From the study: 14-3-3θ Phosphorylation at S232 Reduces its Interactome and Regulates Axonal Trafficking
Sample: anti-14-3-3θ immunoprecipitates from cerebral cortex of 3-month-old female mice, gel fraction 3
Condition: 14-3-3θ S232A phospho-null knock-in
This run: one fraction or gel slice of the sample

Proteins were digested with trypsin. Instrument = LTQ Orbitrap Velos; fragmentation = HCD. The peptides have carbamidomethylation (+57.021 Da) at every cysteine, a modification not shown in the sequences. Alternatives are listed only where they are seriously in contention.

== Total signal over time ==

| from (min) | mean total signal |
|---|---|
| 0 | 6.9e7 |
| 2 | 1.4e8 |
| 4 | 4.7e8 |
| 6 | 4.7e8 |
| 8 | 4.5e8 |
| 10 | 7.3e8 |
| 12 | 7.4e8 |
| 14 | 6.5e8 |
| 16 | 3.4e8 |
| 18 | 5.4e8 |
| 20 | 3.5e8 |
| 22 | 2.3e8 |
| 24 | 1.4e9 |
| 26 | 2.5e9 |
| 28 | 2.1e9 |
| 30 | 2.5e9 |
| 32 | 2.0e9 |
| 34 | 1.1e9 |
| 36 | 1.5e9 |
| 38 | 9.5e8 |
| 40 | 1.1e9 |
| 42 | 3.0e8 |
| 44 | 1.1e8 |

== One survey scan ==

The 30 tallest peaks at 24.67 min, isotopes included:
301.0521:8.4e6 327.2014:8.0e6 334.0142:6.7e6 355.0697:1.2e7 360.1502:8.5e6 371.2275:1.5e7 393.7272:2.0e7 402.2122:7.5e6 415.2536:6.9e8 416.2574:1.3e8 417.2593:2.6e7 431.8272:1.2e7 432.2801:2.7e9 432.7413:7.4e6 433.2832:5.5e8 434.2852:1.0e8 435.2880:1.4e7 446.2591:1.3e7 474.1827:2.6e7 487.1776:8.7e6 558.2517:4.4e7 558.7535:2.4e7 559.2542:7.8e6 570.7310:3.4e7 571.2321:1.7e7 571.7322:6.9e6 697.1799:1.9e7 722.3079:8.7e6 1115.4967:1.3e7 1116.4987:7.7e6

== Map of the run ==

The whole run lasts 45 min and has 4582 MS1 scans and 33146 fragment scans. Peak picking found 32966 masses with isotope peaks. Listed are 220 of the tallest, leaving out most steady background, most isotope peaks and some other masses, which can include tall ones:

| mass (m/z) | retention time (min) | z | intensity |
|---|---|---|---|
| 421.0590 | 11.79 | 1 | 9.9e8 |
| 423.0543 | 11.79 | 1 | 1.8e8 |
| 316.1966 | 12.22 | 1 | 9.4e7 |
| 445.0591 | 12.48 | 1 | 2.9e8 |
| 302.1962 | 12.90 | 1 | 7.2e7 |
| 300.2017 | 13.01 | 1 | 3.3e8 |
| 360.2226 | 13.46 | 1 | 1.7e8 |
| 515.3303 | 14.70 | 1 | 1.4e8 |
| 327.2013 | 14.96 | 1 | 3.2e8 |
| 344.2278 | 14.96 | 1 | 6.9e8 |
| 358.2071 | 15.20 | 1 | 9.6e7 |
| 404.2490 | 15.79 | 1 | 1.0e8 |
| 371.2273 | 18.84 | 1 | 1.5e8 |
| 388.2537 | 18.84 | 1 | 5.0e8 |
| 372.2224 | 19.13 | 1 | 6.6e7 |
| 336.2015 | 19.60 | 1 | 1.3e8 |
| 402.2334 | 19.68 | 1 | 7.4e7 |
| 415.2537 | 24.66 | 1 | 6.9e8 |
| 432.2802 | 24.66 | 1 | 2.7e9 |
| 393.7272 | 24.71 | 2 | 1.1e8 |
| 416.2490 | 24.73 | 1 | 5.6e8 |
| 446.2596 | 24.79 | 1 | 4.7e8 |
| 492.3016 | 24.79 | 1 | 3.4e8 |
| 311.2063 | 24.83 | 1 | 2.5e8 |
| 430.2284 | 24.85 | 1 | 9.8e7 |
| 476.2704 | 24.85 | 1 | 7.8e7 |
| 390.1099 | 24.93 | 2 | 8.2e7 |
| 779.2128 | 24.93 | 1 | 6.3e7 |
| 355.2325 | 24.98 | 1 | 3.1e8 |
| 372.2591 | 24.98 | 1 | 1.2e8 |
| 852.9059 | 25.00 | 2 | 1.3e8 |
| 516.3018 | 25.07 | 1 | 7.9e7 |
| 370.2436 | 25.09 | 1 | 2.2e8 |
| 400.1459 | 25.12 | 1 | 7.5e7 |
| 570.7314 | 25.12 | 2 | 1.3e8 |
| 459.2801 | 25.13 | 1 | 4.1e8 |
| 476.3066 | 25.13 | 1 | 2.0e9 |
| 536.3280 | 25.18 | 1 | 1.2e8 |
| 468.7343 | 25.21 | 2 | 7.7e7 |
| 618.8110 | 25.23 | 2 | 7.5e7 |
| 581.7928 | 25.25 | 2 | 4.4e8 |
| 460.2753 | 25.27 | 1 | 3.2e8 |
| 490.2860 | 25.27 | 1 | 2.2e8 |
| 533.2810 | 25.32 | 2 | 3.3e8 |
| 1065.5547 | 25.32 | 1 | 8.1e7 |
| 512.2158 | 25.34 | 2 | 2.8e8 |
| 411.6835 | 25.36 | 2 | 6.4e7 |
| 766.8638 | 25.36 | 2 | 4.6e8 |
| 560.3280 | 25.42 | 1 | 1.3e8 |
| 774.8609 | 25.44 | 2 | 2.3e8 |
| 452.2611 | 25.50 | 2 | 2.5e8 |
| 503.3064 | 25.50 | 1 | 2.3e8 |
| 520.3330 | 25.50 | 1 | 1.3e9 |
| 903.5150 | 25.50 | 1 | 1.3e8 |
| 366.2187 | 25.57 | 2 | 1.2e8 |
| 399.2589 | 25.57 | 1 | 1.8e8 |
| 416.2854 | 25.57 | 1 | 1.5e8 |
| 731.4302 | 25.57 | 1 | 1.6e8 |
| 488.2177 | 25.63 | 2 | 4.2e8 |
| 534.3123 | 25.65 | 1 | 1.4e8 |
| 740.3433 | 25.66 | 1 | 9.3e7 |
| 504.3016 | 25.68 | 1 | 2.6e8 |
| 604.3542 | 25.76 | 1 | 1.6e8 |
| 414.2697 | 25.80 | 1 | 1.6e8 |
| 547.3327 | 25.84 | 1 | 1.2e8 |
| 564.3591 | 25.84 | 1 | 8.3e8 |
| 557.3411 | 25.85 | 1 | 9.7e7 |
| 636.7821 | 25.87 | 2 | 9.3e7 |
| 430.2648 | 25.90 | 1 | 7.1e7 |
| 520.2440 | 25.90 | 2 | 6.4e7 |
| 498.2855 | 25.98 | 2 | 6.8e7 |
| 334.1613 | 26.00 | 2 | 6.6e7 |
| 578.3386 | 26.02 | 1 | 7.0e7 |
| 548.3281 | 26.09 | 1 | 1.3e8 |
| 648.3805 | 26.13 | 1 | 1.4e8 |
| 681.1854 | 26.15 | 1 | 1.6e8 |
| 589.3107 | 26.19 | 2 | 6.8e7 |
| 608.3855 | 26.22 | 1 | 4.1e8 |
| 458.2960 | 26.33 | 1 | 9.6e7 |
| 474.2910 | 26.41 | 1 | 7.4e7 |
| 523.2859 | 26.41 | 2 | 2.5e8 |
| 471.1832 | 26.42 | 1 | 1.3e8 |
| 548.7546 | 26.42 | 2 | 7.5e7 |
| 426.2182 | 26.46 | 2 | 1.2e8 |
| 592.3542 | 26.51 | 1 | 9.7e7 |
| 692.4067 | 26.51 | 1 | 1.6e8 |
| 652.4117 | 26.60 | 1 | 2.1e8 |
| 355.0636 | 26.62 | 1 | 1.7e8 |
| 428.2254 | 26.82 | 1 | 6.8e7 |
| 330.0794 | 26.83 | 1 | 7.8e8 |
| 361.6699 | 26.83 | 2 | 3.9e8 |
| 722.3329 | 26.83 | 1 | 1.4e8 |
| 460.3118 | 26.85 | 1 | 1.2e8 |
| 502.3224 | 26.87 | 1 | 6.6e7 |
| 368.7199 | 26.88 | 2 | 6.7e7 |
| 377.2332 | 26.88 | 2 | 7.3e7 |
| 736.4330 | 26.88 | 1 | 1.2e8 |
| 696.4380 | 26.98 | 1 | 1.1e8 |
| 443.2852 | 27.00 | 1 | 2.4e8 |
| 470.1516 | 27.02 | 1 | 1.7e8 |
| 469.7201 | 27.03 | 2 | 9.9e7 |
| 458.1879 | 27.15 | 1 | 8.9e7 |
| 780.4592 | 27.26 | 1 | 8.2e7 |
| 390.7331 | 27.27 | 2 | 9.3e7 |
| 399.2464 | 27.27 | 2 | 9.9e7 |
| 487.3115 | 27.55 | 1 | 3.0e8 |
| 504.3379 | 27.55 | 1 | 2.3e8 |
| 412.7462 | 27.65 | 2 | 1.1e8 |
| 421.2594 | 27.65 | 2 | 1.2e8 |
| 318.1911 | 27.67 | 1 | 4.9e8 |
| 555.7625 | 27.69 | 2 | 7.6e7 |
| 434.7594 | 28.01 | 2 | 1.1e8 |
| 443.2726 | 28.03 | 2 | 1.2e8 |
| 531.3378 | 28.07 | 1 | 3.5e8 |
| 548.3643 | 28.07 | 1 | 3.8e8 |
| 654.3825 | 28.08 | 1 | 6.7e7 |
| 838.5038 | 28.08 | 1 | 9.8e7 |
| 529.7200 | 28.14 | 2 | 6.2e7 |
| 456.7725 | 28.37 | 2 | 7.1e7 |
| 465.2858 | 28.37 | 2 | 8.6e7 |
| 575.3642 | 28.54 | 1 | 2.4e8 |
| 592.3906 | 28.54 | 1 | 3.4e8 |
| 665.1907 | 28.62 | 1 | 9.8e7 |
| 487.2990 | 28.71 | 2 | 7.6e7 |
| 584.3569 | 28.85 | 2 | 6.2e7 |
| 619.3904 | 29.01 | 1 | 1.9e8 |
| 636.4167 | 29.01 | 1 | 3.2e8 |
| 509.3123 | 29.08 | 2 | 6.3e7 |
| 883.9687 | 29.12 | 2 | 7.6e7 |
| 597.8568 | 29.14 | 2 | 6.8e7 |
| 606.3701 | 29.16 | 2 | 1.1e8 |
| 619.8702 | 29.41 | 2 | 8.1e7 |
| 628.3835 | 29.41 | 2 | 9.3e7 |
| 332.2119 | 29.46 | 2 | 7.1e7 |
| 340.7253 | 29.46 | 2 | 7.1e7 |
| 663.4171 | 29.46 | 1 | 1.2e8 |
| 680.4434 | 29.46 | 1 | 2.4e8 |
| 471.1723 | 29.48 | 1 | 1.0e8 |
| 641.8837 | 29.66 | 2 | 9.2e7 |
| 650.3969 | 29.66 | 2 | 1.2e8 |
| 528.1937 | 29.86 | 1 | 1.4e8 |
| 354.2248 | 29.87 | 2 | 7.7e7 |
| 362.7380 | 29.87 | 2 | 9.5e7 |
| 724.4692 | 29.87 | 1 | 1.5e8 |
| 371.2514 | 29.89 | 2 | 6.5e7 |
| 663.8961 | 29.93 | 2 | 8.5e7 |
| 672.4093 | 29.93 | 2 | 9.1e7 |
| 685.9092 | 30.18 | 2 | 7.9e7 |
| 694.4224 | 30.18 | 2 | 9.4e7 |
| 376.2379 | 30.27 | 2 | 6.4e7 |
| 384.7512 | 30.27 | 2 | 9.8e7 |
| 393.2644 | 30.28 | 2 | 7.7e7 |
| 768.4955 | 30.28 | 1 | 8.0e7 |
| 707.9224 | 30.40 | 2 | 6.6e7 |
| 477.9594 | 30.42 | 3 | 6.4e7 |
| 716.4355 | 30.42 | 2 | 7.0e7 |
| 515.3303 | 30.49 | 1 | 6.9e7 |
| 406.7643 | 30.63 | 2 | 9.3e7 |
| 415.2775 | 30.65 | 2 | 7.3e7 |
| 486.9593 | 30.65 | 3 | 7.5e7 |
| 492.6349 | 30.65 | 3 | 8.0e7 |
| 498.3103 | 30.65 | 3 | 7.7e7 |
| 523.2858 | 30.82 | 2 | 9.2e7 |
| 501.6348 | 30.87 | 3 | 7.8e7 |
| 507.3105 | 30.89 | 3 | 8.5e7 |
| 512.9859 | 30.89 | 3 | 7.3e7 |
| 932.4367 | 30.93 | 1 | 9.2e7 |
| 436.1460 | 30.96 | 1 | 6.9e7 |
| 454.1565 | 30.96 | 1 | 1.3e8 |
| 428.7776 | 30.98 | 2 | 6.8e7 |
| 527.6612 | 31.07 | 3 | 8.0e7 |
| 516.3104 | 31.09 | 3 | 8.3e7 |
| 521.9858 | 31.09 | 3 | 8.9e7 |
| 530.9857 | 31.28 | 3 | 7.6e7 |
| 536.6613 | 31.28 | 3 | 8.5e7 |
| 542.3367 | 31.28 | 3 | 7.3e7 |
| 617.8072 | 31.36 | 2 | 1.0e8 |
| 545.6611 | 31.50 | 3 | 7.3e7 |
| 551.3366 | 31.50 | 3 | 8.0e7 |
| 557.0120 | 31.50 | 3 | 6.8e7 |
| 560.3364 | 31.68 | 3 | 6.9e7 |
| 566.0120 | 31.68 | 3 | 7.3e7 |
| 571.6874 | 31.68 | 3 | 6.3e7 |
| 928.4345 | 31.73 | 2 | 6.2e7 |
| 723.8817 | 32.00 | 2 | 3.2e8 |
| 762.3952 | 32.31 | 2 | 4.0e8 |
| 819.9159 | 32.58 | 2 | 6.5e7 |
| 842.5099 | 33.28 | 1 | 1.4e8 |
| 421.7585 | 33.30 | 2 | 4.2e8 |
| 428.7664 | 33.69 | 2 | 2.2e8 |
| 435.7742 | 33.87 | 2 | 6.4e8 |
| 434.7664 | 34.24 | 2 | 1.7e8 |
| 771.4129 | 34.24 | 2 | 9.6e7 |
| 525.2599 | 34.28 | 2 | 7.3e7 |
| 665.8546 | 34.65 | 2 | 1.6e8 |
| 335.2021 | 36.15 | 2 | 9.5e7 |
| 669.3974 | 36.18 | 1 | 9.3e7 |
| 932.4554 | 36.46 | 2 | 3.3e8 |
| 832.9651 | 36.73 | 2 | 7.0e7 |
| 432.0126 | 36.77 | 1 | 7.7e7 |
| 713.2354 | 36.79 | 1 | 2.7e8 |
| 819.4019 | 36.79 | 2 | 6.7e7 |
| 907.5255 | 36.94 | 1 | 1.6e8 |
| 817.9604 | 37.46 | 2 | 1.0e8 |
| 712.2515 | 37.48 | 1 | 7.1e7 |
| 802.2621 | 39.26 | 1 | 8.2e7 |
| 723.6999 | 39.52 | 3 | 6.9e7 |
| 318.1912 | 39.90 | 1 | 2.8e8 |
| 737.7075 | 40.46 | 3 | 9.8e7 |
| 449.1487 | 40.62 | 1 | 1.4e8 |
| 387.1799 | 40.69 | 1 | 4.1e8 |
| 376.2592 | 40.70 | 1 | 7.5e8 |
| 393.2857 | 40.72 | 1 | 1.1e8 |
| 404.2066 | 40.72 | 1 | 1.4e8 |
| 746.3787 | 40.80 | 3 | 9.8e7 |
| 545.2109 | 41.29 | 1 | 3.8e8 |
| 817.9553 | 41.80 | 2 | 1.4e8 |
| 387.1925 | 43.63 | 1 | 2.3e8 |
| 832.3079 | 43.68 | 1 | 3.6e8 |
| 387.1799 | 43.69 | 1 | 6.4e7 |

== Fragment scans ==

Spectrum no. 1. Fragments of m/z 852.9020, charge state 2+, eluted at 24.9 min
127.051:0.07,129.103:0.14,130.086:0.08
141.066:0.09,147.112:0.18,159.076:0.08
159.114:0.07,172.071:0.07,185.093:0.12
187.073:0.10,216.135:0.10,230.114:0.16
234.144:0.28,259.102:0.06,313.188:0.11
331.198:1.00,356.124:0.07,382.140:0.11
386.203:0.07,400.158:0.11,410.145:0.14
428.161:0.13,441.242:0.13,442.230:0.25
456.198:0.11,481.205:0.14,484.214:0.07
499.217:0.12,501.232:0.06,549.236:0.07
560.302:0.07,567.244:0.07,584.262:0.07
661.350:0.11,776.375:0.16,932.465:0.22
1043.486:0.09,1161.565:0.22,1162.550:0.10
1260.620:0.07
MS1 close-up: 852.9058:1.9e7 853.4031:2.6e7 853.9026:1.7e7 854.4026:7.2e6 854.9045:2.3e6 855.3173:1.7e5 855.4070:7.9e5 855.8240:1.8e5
Assignments: 147.112: y1+, 234.144: y2+, 331.198: y3+, 560.302: y5+, 661.350: y6+, 776.375: y7+, 932.465: y9+, 1161.565: y11+, 1260.620: y12+, 187.073: b2+, 129.103: y1-H2O+, 130.086: y1-NH3+, 216.135: y2-H2O+, 313.188: y3-H2O+, 441.242: y4-H2O+, 442.230: y4-NH3+, 1043.486: y10-NH3+, 159.076: a2+, 172.071: int GN, 185.093: int PS, 230.114: int TQ, 259.102: int GNS, 386.203: int VTQG
Proposed peptide: ADGNSVTQGVDTTQPSK
Confidence in the match: very high, 99%
Not ruled out: none close

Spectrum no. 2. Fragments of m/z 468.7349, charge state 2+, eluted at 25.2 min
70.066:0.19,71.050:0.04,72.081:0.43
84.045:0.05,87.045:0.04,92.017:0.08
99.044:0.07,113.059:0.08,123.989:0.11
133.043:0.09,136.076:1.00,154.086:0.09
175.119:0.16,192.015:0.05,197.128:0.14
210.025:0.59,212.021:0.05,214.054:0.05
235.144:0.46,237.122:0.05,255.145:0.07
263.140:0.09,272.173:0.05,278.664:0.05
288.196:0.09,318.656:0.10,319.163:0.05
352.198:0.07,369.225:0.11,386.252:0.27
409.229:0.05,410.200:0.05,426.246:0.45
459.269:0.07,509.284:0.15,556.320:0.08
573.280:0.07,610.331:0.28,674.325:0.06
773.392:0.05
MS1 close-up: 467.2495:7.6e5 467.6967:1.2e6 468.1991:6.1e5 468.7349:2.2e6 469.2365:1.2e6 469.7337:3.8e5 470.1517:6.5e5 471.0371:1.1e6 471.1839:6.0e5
Assignments: 175.119: y1+, 272.173: y2+, 369.225: y3+, 426.246: y4+, 573.280: y5+, 674.325: y6+, 263.140: b2+, 255.145: y2-NH3+, 352.198: y3-NH3+, 509.284: y5-CH4SO+, 610.331: y6-CH4SO+, 773.392: y7-CH4SO+, 410.200: y7-H2O++, 235.144: a2+, 70.066: imm(P), 72.081: imm(V), 136.076: imm(Y)
Proposed peptide: VYTM[Oxidation]GPPR
Confidence in the match: very high, 99%
Not ruled out: none close

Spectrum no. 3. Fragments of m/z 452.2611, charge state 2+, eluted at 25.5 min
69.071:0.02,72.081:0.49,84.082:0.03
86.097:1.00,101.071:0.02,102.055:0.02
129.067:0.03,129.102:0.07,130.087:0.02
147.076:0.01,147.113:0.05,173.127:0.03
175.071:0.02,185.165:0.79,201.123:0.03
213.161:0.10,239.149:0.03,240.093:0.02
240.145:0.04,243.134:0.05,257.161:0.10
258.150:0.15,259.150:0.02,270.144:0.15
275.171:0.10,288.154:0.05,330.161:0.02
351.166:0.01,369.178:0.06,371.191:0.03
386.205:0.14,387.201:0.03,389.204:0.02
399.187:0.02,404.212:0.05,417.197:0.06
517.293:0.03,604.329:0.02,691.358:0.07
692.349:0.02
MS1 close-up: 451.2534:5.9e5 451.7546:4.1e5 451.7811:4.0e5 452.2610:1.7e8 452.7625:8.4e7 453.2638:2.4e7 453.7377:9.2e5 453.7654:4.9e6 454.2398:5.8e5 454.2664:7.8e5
Assignments: 147.113: y1+, 275.171: y2+, 404.212: y3+, 517.293: y4+, 259.150: y4++, 604.329: y5+, 691.358: y6+, 213.161: b2+, 129.102: y1-H2O+, 130.087: y1-NH3+, 257.161: y2-H2O+, 386.205: y3-H2O+, 185.165: a2+, 147.076: int SS-CO, 173.127: int IS-CO, 175.071: int SS, 201.123: int IS, 243.134: int IE, 270.144: int ISS-H2O, 288.154: int ISS, 371.191: int IEQ, 417.197: int SSIE, 72.081: imm(V), 84.082: imm(K-NH3), 86.097: imm(L/I), 101.071: imm(Q), 102.055: imm(E)
Proposed peptide: VISSIEQK
Confidence in the match: high, 85%
Not ruled out: VLSSIEQK [very low, 15%]

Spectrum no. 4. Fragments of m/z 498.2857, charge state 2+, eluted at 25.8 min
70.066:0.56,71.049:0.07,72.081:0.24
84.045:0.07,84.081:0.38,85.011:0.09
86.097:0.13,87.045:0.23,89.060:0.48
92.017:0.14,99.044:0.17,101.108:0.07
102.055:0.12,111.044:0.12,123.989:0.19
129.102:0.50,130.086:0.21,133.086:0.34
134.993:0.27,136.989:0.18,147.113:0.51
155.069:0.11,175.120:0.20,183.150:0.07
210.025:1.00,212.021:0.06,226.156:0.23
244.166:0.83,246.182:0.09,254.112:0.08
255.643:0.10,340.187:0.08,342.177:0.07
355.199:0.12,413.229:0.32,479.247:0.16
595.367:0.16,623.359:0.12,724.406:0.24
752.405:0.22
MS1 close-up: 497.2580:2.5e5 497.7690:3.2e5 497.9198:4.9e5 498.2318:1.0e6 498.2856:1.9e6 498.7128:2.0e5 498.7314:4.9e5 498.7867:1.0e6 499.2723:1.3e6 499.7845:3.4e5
Assignments: 147.113: y1+, 244.166: y2+, 413.229: b4+, 255.643: b5++, 623.359: b6+, 752.405: b7+, 129.102: y1-H2O+, 130.086: y1-NH3+, 226.156: y2-H2O+, 355.199: y3-H2O+, 595.367: a6+, 724.406: a7+, 340.187: int PLE, 70.066: imm(P), 84.045: imm(E-H2O), 84.081: imm(K-NH3), 86.097: imm(L/I), 101.108: imm(K), 102.055: imm(E)
Proposed peptide: ARGQPLEPK
Confidence in the match: very high, 99%
Not ruled out: none close

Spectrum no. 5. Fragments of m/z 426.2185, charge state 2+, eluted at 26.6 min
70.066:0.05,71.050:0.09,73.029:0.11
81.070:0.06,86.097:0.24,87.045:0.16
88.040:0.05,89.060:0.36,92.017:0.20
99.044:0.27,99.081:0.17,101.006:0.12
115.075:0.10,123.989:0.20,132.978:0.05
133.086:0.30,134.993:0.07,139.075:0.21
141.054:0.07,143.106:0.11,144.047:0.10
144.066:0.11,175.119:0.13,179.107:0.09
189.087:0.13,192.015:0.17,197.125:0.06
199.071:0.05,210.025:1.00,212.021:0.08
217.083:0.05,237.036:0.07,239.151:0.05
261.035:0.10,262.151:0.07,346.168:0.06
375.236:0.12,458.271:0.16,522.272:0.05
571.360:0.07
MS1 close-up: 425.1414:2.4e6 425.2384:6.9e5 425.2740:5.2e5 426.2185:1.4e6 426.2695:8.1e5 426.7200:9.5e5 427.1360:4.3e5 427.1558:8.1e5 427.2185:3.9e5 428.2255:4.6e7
Assignments: 175.119: y1+, 262.151: y2+, 375.236: y3+, 522.272: y4+, 217.083: b2+, 458.271: y4-CH4SO+, 571.360: y5-CH4SO+, 199.071: b2-H2O+, 88.040: a1+, 189.087: a2+, 86.097: imm(L/I)
Proposed peptide: DTLM[Oxidation]ISR
Confidence in the match: very high, 99%
Not ruled out: none close

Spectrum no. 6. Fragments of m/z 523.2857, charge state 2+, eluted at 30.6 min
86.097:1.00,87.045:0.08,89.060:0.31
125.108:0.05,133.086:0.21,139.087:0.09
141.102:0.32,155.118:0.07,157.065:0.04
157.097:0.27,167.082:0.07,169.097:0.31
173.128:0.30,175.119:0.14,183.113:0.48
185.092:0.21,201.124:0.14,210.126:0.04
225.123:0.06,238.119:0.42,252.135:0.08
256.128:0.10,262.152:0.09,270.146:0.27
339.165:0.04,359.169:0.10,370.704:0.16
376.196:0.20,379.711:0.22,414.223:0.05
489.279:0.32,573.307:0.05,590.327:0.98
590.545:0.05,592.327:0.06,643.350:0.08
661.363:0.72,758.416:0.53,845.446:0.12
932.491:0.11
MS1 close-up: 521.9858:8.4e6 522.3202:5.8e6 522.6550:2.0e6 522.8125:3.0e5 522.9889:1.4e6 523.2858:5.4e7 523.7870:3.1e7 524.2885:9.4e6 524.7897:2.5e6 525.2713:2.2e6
Assignments: 175.119: y1+, 262.152: y2+, 376.196: y3+, 489.279: y4+, 590.327: y5+, 661.363: y6+, 758.416: y7+, 379.711: y7++, 845.446: y8+, 932.491: y9+, 201.124: b2+, 359.169: y3-NH3+, 573.307: y5-NH3+, 643.350: y6-H2O+, 370.704: y7-H2O++, 414.223: y8-H2O++, 183.113: b2-H2O+, 270.146: b3-H2O+, 173.128: a2+, 141.102: int PA-CO, 157.097: int SP-CO, 167.082: int SP-H2O, 169.097: int PA, 185.092: int SP, 238.119: int SPA-H2O, 256.128: int SPA, 86.097: imm(L/I)
Proposed peptide: LSSPATLNSR
Confidence in the match: very high, 99%
Not ruled out: none close

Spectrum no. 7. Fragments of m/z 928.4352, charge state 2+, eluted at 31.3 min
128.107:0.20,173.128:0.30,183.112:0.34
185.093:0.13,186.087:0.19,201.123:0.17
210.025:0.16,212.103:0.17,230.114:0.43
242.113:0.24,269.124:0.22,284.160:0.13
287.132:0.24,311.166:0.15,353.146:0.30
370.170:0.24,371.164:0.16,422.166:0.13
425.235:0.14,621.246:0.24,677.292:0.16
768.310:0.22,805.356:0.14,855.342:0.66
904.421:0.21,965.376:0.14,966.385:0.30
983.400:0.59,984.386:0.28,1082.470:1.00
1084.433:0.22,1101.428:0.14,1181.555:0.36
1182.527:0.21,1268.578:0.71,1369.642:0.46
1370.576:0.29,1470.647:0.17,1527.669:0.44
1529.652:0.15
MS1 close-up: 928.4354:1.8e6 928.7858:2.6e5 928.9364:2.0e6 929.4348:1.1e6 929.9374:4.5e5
Assignments: 621.246: y5+, 768.310: y6+, 855.342: y7+, 983.400: y8+, 1082.470: y9+, 1181.555: y10+, 1268.578: y11+, 1369.642: y12+, 1470.647: y13+, 1527.669: y14+, 201.123: b2+, 965.376: y8-H2O+, 966.385: y8-NH3+, 183.112: b2-H2O+, 311.166: b3-H2O+, 173.128: a2+, 186.087: int QG, 212.103: int TQ-H2O, 230.114: int TQ
Proposed peptide: VTQGTTSVVQSFNRGDC
Confidence in the match: very high, 99%
Not ruled out: none close

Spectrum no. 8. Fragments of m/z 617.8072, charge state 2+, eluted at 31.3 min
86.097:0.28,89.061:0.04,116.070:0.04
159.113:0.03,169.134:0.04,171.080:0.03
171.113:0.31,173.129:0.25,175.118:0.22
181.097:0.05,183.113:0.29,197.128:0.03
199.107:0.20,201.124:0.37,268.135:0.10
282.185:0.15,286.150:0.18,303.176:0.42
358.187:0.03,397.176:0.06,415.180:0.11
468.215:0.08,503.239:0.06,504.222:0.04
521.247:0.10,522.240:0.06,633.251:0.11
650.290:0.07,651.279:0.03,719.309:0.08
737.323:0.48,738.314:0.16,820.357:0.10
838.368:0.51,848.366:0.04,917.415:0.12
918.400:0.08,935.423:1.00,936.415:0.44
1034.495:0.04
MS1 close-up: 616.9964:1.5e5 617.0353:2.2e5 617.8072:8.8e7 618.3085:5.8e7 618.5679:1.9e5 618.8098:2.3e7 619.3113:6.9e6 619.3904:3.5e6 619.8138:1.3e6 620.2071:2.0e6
Assignments: 175.118: y1+, 303.176: y2+, 521.247: y3+, 650.290: y4+, 737.323: y5+, 838.368: y6+, 935.423: y7+, 468.215: y7++, 1034.495: y8+, 201.124: b2+, 286.150: y2-NH3+, 503.239: y3-H2O+, 504.222: y3-NH3+, 719.309: y5-H2O+, 820.357: y6-H2O+, 917.415: y7-H2O+, 918.400: y7-NH3+, 183.113: b2-H2O+, 282.185: b3-H2O+, 173.129: a2+, 169.134: int VP-CO, 171.113: int PT-CO, 181.097: int PT-H2O, 197.128: int VP, 199.107: int PT, 415.180: int PTSE, 633.251: int PTSEW[Dioxidation], 86.097: imm(L/I)
Proposed peptide: LSVPTSEW[Dioxidation]QR
Confidence in the match: high, 90%
Not ruled out: none close

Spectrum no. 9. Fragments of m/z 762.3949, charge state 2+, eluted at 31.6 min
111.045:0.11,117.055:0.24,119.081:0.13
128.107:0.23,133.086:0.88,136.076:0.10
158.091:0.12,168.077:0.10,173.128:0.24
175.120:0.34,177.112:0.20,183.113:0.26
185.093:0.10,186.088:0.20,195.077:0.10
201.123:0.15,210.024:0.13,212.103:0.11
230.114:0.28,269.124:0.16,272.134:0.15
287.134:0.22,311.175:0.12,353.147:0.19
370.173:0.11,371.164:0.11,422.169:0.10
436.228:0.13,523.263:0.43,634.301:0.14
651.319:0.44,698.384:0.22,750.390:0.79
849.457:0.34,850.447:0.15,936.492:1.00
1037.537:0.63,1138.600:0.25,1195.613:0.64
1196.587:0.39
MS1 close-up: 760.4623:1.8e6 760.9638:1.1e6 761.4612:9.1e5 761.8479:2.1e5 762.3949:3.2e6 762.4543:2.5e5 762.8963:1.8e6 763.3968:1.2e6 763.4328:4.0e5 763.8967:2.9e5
Compared with scan 7, this peptide measures about 332.08 Da lighter. The peaks in common include scan 7's b2+. Shifted by that mass: that scan's y6+ to 436.228 (y3+ here), y7+ to 523.263 (y4+ here), y8+ to 651.319 (y5+ here), y9+ to 750.390 (y6+ here), y10+ to 849.457 (y7+ here).
Assignments: 175.120: y1+, 436.228: y3+, 523.263: y4+, 651.319: y5+, 750.390: y6+, 849.457: y7+, 936.492: y8+, 1037.537: y9+, 1138.600: y10+, 1195.613: y11+, 201.123: b2+, 158.091: y1-NH3+, 272.134: y2-NH3+, 634.301: y5-NH3+, 183.113: b2-H2O+, 311.175: b3-H2O+, 173.128: a2+, 186.088: int QG, 212.103: int TQ-H2O, 230.114: int TQ, 269.124: int TQG-H2O, 287.134: int TQG
Proposed peptide: VTQGTTSVVQSFNR
Confidence in the match: very high, 99%
Not ruled out: none close

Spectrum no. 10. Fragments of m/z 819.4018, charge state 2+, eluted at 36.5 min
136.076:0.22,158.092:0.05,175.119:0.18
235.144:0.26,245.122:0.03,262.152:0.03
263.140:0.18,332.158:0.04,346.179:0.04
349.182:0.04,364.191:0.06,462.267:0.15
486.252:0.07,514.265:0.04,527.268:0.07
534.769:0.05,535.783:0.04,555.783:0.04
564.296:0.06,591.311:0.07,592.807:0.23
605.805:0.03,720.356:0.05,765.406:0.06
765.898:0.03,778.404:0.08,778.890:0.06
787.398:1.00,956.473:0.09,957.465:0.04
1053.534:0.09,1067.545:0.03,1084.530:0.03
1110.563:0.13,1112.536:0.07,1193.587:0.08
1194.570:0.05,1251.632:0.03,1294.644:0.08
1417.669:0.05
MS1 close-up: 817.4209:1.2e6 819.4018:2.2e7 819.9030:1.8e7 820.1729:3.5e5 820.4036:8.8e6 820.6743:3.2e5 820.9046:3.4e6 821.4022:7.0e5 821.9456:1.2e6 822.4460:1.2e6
Assignments: 175.119: y1+, 262.152: y2+, 349.182: y3+, 462.267: y4+, 591.311: y5+, 720.356: y6+, 535.783: y9++, 564.296: y10++, 263.140: b2+, 364.191: b3+, 158.092: y1-NH3+, 245.122: y2-NH3+, 332.158: y3-NH3+, 956.473: y8-NH3+, 1053.534: y9-NH3+, 527.268: y9-NH3++, 1110.563: y10-NH3+, 555.783: y10-NH3++, 346.179: b3-H2O+, 1112.536: b10-CH4SO+, 235.144: a2+, 136.076: imm(Y)
Proposed peptide: VYTM[Oxidation]GPPREELSSR
Confidence in the match: very high, 99%
Not ruled out: none close

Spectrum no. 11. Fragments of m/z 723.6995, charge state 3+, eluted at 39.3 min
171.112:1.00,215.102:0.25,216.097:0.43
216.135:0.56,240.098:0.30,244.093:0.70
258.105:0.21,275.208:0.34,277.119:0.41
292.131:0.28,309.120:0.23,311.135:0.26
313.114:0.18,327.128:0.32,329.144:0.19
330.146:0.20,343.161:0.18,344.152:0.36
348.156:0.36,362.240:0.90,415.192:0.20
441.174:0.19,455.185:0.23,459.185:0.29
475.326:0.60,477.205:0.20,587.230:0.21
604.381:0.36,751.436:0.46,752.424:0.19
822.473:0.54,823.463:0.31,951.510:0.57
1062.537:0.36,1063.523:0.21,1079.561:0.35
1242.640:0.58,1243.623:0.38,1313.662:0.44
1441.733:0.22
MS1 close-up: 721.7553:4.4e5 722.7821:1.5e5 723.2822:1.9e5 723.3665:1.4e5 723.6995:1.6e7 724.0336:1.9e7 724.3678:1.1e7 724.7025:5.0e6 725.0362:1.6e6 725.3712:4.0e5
Assignments: 275.208: y2+, 362.240: y3+, 475.326: y4+, 751.436: y6+, 822.473: y7+, 951.510: y8+, 1079.561: y9+, 1242.640: y10+, 1313.662: y11+, 1441.733: y12+, 171.112: b2+, 1062.537: y9-NH3+, 215.102: int VD, 216.097: int QS, 216.135: int SK, 244.093: int DQ, 277.119: int FE, 292.131: int YQ, 311.135: int QEA-H2O, 329.144: int QEA, 330.146: int EAF-H2O, 343.161: int VDQ, 348.156: int EAF, 415.192: int SQQA, 459.185: int DQSQ
Proposed peptide: GIVDQSQQAYQEAFEISKK
Confidence in the match: very high, 99%
Not ruled out: none close

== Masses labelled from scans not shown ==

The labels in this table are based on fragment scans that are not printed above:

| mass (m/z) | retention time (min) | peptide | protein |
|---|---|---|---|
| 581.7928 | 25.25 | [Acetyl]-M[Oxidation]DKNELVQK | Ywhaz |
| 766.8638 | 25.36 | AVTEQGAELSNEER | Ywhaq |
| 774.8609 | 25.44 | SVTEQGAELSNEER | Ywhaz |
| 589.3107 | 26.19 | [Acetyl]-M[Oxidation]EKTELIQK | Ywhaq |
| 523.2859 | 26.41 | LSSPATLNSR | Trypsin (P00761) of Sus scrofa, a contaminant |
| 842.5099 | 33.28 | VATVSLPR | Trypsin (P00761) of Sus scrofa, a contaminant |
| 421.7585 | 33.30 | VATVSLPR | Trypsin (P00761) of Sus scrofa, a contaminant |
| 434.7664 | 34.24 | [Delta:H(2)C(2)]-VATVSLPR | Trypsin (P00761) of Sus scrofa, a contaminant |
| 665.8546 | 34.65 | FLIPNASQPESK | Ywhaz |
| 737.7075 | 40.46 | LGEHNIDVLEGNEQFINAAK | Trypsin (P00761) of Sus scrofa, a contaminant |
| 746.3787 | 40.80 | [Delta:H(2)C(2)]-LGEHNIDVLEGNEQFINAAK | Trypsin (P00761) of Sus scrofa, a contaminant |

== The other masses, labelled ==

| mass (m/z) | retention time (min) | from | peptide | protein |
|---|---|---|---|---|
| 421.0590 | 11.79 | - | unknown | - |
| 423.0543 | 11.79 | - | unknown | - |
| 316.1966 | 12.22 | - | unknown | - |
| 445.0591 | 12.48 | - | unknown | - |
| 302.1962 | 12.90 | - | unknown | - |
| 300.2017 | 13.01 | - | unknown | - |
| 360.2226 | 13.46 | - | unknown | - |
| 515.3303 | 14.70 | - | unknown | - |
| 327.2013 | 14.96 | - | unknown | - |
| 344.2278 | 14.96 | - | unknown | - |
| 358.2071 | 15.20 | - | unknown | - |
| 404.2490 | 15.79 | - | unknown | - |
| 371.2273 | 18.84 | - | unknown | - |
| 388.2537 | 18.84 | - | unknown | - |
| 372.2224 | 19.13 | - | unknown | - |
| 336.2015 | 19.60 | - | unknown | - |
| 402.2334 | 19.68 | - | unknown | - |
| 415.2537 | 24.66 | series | likely an ethoxylated polymer, in a series with steps of C2H4O | - |
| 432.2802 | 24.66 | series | likely an ethoxylated polymer, in a series with steps of C2H4O | - |
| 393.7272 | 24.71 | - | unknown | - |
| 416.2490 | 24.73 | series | likely an ethoxylated polymer, in a series with steps of C2H4O | - |
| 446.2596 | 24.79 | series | likely an ethoxylated polymer, in a series with steps of C2H4O | - |
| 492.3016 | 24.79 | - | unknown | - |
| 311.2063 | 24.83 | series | likely an ethoxylated polymer, in a series with steps of C2H4O | - |
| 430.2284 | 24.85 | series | likely an ethoxylated polymer, in a series with steps of C2H4O | - |
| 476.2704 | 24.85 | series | likely an ethoxylated polymer, in a series with steps of C2H4O | - |
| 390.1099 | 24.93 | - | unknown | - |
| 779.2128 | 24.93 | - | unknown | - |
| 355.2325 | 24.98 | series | likely an ethoxylated polymer, in a series with steps of C2H4O | - |
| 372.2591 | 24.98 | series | likely an ethoxylated polymer, in a series with steps of C2H4O | - |
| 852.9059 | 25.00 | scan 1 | ADGNSVTQGVDTTQPSK | - |
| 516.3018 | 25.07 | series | likely an ethoxylated polymer, in a series with steps of C2H4O | - |
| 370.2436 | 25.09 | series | likely an ethoxylated polymer, in a series with steps of C2H4O | - |
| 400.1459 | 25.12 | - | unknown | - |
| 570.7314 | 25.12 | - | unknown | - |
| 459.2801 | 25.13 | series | likely an ethoxylated polymer, in a series with steps of C2H4O | - |
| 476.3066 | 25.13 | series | likely an ethoxylated polymer, in a series with steps of C2H4O | - |
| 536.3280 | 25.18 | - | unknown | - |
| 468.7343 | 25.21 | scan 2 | VYTM[Oxidation]GPPR | - |
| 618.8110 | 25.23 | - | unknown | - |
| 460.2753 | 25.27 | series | likely an ethoxylated polymer, in a series with steps of C2H4O | - |
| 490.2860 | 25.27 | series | likely an ethoxylated polymer, in a series with steps of C2H4O | - |
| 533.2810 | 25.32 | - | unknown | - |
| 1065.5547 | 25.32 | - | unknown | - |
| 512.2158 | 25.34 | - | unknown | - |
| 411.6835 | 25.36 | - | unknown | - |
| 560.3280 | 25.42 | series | likely an ethoxylated polymer, in a series with steps of C2H4O | - |
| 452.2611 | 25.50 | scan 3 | VISSIEQK | Ywhaq (or a close relative) |
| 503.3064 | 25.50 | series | likely an ethoxylated polymer, in a series with steps of C2H4O | - |
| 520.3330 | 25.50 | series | likely an ethoxylated polymer, in a series with steps of C2H4O | - |
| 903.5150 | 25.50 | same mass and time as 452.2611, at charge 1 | VISSIEQK | Ywhaq (or a close relative) |
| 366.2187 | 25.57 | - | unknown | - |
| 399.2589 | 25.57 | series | likely an ethoxylated polymer, in a series with steps of C2H4O | - |
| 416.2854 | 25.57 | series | likely an ethoxylated polymer, in a series with steps of C2H4O | - |
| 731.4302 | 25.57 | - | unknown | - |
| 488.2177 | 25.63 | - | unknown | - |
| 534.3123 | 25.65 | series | likely an ethoxylated polymer, in a series with steps of C2H4O | - |
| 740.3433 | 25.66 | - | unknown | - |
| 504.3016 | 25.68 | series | likely an ethoxylated polymer, in a series with steps of C2H4O | - |
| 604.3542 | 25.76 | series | likely an ethoxylated polymer, in a series with steps of C2H4O | - |
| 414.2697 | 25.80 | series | likely an ethoxylated polymer, in a series with steps of C2H4O | - |
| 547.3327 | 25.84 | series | likely an ethoxylated polymer, in a series with steps of C2H4O | - |
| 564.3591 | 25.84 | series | likely an ethoxylated polymer, in a series with steps of C2H4O | - |
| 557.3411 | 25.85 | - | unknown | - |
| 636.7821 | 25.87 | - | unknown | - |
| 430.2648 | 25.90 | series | likely an ethoxylated polymer, in a series with steps of C2H4O | - |
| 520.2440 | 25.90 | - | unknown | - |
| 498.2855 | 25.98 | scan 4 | ARGQPLEPK | - |
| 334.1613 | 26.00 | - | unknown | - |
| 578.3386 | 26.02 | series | likely an ethoxylated polymer, in a series with steps of C2H4O | - |
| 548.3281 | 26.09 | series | likely an ethoxylated polymer, in a series with steps of C2H4O | - |
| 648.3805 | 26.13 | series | likely an ethoxylated polymer, in a series with steps of C2H4O | - |
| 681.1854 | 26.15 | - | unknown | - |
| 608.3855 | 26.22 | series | likely an ethoxylated polymer, in a series with steps of C2H4O | - |
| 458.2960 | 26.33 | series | likely an ethoxylated polymer, in a series with steps of C2H4O | - |
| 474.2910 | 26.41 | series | likely an ethoxylated polymer, in a series with steps of C2H4O | - |
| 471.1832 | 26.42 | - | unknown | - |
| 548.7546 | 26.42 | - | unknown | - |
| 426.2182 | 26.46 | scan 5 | DTLM[Oxidation]ISR | - |
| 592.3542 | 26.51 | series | likely an ethoxylated polymer, in a series with steps of C2H4O | - |
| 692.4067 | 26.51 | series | likely an ethoxylated polymer, in a series with steps of C2H4O | - |
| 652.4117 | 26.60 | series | likely an ethoxylated polymer, in a series with steps of C2H4O | - |
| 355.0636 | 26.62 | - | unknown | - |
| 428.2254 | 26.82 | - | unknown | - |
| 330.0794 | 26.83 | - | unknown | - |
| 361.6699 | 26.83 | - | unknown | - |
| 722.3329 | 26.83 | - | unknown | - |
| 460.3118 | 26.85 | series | likely an ethoxylated polymer, in a series with steps of C2H4O | - |
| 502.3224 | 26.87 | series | likely an ethoxylated polymer, in a series with steps of C2H4O | - |
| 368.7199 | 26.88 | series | likely an ethoxylated polymer, in a series with steps of C2H4O | - |
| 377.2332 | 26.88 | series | likely an ethoxylated polymer, in a series with steps of C2H4O | - |
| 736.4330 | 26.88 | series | likely an ethoxylated polymer, in a series with steps of C2H4O | - |
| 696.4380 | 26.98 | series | likely an ethoxylated polymer, in a series with steps of C2H4O | - |
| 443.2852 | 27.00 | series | likely an ethoxylated polymer, in a series with steps of C2H4O | - |
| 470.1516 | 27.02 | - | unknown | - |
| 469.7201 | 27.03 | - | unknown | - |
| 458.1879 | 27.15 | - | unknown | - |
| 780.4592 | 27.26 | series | likely an ethoxylated polymer, in a series with steps of C2H4O | - |
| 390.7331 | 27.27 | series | likely an ethoxylated polymer, in a series with steps of C2H4O | - |
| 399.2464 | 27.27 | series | likely an ethoxylated polymer, in a series with steps of C2H4O | - |
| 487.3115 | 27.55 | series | likely an ethoxylated polymer, in a series with steps of C2H4O | - |
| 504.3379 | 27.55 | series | likely an ethoxylated polymer, in a series with steps of C2H4O | - |
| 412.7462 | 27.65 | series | likely an ethoxylated polymer, in a series with steps of C2H4O | - |
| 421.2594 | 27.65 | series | likely an ethoxylated polymer, in a series with steps of C2H4O | - |
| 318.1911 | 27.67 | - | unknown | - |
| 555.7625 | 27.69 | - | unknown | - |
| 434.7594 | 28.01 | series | likely an ethoxylated polymer, in a series with steps of C2H4O | - |
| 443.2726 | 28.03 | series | likely an ethoxylated polymer, in a series with steps of C2H4O | - |
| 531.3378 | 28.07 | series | likely an ethoxylated polymer, in a series with steps of C2H4O | - |
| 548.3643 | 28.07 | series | likely an ethoxylated polymer, in a series with steps of C2H4O | - |
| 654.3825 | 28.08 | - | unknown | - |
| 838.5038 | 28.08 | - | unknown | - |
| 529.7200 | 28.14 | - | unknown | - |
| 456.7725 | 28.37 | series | likely an ethoxylated polymer, in a series with steps of C2H4O | - |
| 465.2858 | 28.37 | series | likely an ethoxylated polymer, in a series with steps of C2H4O | - |
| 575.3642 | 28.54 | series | likely an ethoxylated polymer, in a series with steps of C2H4O | - |
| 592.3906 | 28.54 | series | likely an ethoxylated polymer, in a series with steps of C2H4O | - |
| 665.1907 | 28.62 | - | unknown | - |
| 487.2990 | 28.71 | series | likely an ethoxylated polymer, in a series with steps of C2H4O | - |
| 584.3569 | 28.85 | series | likely an ethoxylated polymer, in a series with steps of C2H4O | - |
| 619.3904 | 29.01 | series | likely an ethoxylated polymer, in a series with steps of C2H4O | - |
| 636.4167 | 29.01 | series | likely an ethoxylated polymer, in a series with steps of C2H4O | - |
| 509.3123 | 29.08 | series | likely an ethoxylated polymer, in a series with steps of C2H4O | - |
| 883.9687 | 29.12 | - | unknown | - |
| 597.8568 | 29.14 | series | likely an ethoxylated polymer, in a series with steps of C2H4O | - |
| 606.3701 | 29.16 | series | likely an ethoxylated polymer, in a series with steps of C2H4O | - |
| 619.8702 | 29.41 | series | likely an ethoxylated polymer, in a series with steps of C2H4O | - |
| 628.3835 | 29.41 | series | likely an ethoxylated polymer, in a series with steps of C2H4O | - |
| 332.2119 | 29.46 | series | likely an ethoxylated polymer, in a series with steps of C2H4O | - |
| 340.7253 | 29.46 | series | likely an ethoxylated polymer, in a series with steps of C2H4O | - |
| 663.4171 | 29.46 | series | likely an ethoxylated polymer, in a series with steps of C2H4O | - |
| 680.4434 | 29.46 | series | likely an ethoxylated polymer, in a series with steps of C2H4O | - |
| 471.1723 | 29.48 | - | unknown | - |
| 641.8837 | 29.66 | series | likely an ethoxylated polymer, in a series with steps of C2H4O | - |
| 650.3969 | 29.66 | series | likely an ethoxylated polymer, in a series with steps of C2H4O | - |
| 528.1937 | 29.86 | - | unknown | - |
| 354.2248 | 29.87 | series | likely an ethoxylated polymer, in a series with steps of C2H4O | - |
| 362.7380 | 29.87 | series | likely an ethoxylated polymer, in a series with steps of C2H4O | - |
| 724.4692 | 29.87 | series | likely an ethoxylated polymer, in a series with steps of C2H4O | - |
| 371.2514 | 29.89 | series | likely an ethoxylated polymer, in a series with steps of C2H4O | - |
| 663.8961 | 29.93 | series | likely an ethoxylated polymer, in a series with steps of C2H4O | - |
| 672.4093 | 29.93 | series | likely an ethoxylated polymer, in a series with steps of C2H4O | - |
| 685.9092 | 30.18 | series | likely an ethoxylated polymer, in a series with steps of C2H4O | - |
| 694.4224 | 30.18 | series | likely an ethoxylated polymer, in a series with steps of C2H4O | - |
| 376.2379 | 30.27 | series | likely an ethoxylated polymer, in a series with steps of C2H4O | - |
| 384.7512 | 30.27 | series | likely an ethoxylated polymer, in a series with steps of C2H4O | - |
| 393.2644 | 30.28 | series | likely an ethoxylated polymer, in a series with steps of C2H4O | - |
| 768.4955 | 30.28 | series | likely an ethoxylated polymer, in a series with steps of C2H4O | - |
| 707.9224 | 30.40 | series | likely an ethoxylated polymer, in a series with steps of C2H4O | - |
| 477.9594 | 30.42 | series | likely an ethoxylated polymer, in a series with steps of C2H4O | - |
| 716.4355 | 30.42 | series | likely an ethoxylated polymer, in a series with steps of C2H4O | - |
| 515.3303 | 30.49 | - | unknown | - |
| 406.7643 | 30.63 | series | likely an ethoxylated polymer, in a series with steps of C2H4O | - |
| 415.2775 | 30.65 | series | likely an ethoxylated polymer, in a series with steps of C2H4O | - |
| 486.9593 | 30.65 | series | likely an ethoxylated polymer, in a series with steps of C2H4O | - |
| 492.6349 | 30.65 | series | likely an ethoxylated polymer, in a series with steps of C2H4O | - |
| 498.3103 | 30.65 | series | likely an ethoxylated polymer, in a series with steps of C2H4O | - |
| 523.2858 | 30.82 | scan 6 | LSSPATLNSR | Trypsin (P00761) of Sus scrofa, a contaminant |
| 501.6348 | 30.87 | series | likely an ethoxylated polymer, in a series with steps of C2H4O | - |
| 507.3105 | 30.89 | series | likely an ethoxylated polymer, in a series with steps of C2H4O | - |
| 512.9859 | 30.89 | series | likely an ethoxylated polymer, in a series with steps of C2H4O | - |
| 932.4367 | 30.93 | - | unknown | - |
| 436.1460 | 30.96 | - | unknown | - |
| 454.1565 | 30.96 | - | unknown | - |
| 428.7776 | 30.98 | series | likely an ethoxylated polymer, in a series with steps of C2H4O | - |
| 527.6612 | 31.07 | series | likely an ethoxylated polymer, in a series with steps of C2H4O | - |
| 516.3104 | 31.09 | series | likely an ethoxylated polymer, in a series with steps of C2H4O | - |
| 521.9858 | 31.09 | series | likely an ethoxylated polymer, in a series with steps of C2H4O | - |
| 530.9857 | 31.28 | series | likely an ethoxylated polymer, in a series with steps of C2H4O | - |
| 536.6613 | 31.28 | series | likely an ethoxylated polymer, in a series with steps of C2H4O | - |
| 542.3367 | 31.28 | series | likely an ethoxylated polymer, in a series with steps of C2H4O | - |
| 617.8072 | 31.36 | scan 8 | LSVPTSEW[Dioxidation]QR | - |
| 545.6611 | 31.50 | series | likely an ethoxylated polymer, in a series with steps of C2H4O | - |
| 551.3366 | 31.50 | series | likely an ethoxylated polymer, in a series with steps of C2H4O | - |
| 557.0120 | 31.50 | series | likely an ethoxylated polymer, in a series with steps of C2H4O | - |
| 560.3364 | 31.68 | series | likely an ethoxylated polymer, in a series with steps of C2H4O | - |
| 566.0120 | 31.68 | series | likely an ethoxylated polymer, in a series with steps of C2H4O | - |
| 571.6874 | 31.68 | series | likely an ethoxylated polymer, in a series with steps of C2H4O | - |
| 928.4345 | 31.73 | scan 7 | VTQGTTSVVQSFNRGDC | - |
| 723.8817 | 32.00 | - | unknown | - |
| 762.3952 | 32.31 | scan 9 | VTQGTTSVVQSFNR | - |
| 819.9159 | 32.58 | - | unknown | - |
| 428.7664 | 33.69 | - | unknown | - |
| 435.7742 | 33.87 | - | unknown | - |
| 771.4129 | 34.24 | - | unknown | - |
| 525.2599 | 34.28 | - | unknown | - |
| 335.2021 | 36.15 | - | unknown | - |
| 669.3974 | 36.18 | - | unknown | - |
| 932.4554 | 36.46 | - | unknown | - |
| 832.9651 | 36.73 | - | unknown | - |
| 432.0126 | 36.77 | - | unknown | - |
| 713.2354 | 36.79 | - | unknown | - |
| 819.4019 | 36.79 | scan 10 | VYTM[Oxidation]GPPREELSSR | - |
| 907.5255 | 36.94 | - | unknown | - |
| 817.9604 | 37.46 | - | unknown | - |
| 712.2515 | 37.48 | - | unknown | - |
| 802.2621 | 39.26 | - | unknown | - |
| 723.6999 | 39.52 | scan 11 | GIVDQSQQAYQEAFEISKK | Ywhaz |
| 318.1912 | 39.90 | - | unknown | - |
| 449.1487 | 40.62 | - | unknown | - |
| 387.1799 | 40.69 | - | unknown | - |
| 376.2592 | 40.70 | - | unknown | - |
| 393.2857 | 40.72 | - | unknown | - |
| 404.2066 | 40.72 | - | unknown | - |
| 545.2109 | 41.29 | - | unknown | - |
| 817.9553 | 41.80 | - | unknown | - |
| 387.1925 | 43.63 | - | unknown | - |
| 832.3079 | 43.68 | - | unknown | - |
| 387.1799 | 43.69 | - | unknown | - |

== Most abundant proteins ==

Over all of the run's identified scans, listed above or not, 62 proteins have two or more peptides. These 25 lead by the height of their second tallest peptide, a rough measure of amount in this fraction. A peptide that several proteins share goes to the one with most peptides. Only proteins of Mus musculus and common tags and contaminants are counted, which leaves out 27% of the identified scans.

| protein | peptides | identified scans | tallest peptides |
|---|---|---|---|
| 14-3-3 protein theta (Ywhaq, P68254) | 37 | 315 | 4.6e8 2.5e8 2.1e8 |
| Trypsin (P00761, Sus scrofa), a common contaminant | 22 | 140 | 4.2e8 2.5e8 9.8e7 |
| 14-3-3 protein zeta/delta (Ywhaz, P63101) | 26 | 190 | 4.4e8 2.3e8 1.6e8 |
| Isoform 10 of Myelin basic protein (Mbp, P04370-10) (or a close relative) | 13 | 74 | 3.7e7 3.5e7 2.2e7 |
| Igk protein (Igk, Q58EU8) | 10 | 36 | 1.1e8 3.2e7 7.7e6 |
| Complement C1q subcomponent subunit C (C1qc, Q02105) | 8 | 69 | 5.5e7 2.7e7 2.5e7 |
| Immunoglobulin G-binding protein G (spg, P06654, Streptococcus sp.), a common contaminant | 11 | 81 | 3.6e7 2.5e7 1.9e7 |
| Complement C1q subcomponent subunit B (C1qb, P14106) | 7 | 28 | 5.7e7 2.4e7 1.9e7 |
| 14-3-3 protein gamma (Ywhag, P61982) | 10 | 38 | 3.6e7 1.4e7 5.6e6 |
| Keratin, type I cytoskeletal 10 (KRT10, P13645, Homo sapiens), a common contaminant | 29 | 107 | 1.2e7 1.2e7 1.1e7 |
| Complement C1q subcomponent subunit A (C1qa, P98086) | 7 | 26 | 1.7e7 1.2e7 1.2e7 |
| 14-3-3 protein beta/alpha (Ywhab, Q9CQV8) | 12 | 53 | 1.5e7 1.1e7 9.2e6 |
| 14-3-3 protein epsilon (Ywhae, P62259) | 7 | 39 | 9.1e6 6.6e6 5.1e6 |
| Keratin, type II cytoskeletal 1 (KRT1, P04264, Homo sapiens), a common contaminant | 30 | 70 | 1.1e7 6.3e6 5.8e6 |
| Histone H4 (H4c1, P62806) | 7 | 24 | 9.7e6 5.6e6 5.2e6 |
| H2B.U histone 2 (H2bu2, Q9D2U9) (or a close relative) | 4 | 10 | 6.5e6 5.1e6 4.2e6 |
| Anti-lox-1 15C4 light chain (A0A097PUG4) | 7 | 31 | 5.0e6 4.9e6 3.4e6 |
| Actin, cytoplasmic 2 (Actg1, P63260) (or a close relative) | 14 | 31 | 3.8e7 4.8e6 4.0e6 |
| Keratin, type II cytoskeletal 2 epidermal (KRT2, P35908, Homo sapiens), a common contaminant | 19 | 46 | 6.4e6 4.5e6 3.8e6 |
| Keratin, type I cytoskeletal 9 (KRT9, P35527, Homo sapiens), a common contaminant | 15 | 27 | 4.3e6 4.3e6 2.8e6 |
| Tubulin beta-2A chain (Tubb2a, Q7TMM9) | 13 | 37 | 3.9e6 3.8e6 2.8e6 |
| Immunoglobulin heavy constant gamma 2B (Ighg2b, P01867) | 4 | 10 | 3.4e6 3.2e6 1.6e6 |
| Histone H3.3 (H3-3a, P84244) (or a close relative) | 4 | 16 | 3.8e6 2.7e6 1.7e6 |
| Histone H2A type 2-A (Hist2h2aa1, Q6GSS7) (or a close relative) | 4 | 9 | 5.5e6 2.6e6 2.4e6 |
| Keratin, type I cytoskeletal 14 (KRT14, P02533, Homo sapiens), a common contaminant | 6 | 21 | 2.7e6 2.2e6 1.3e6 |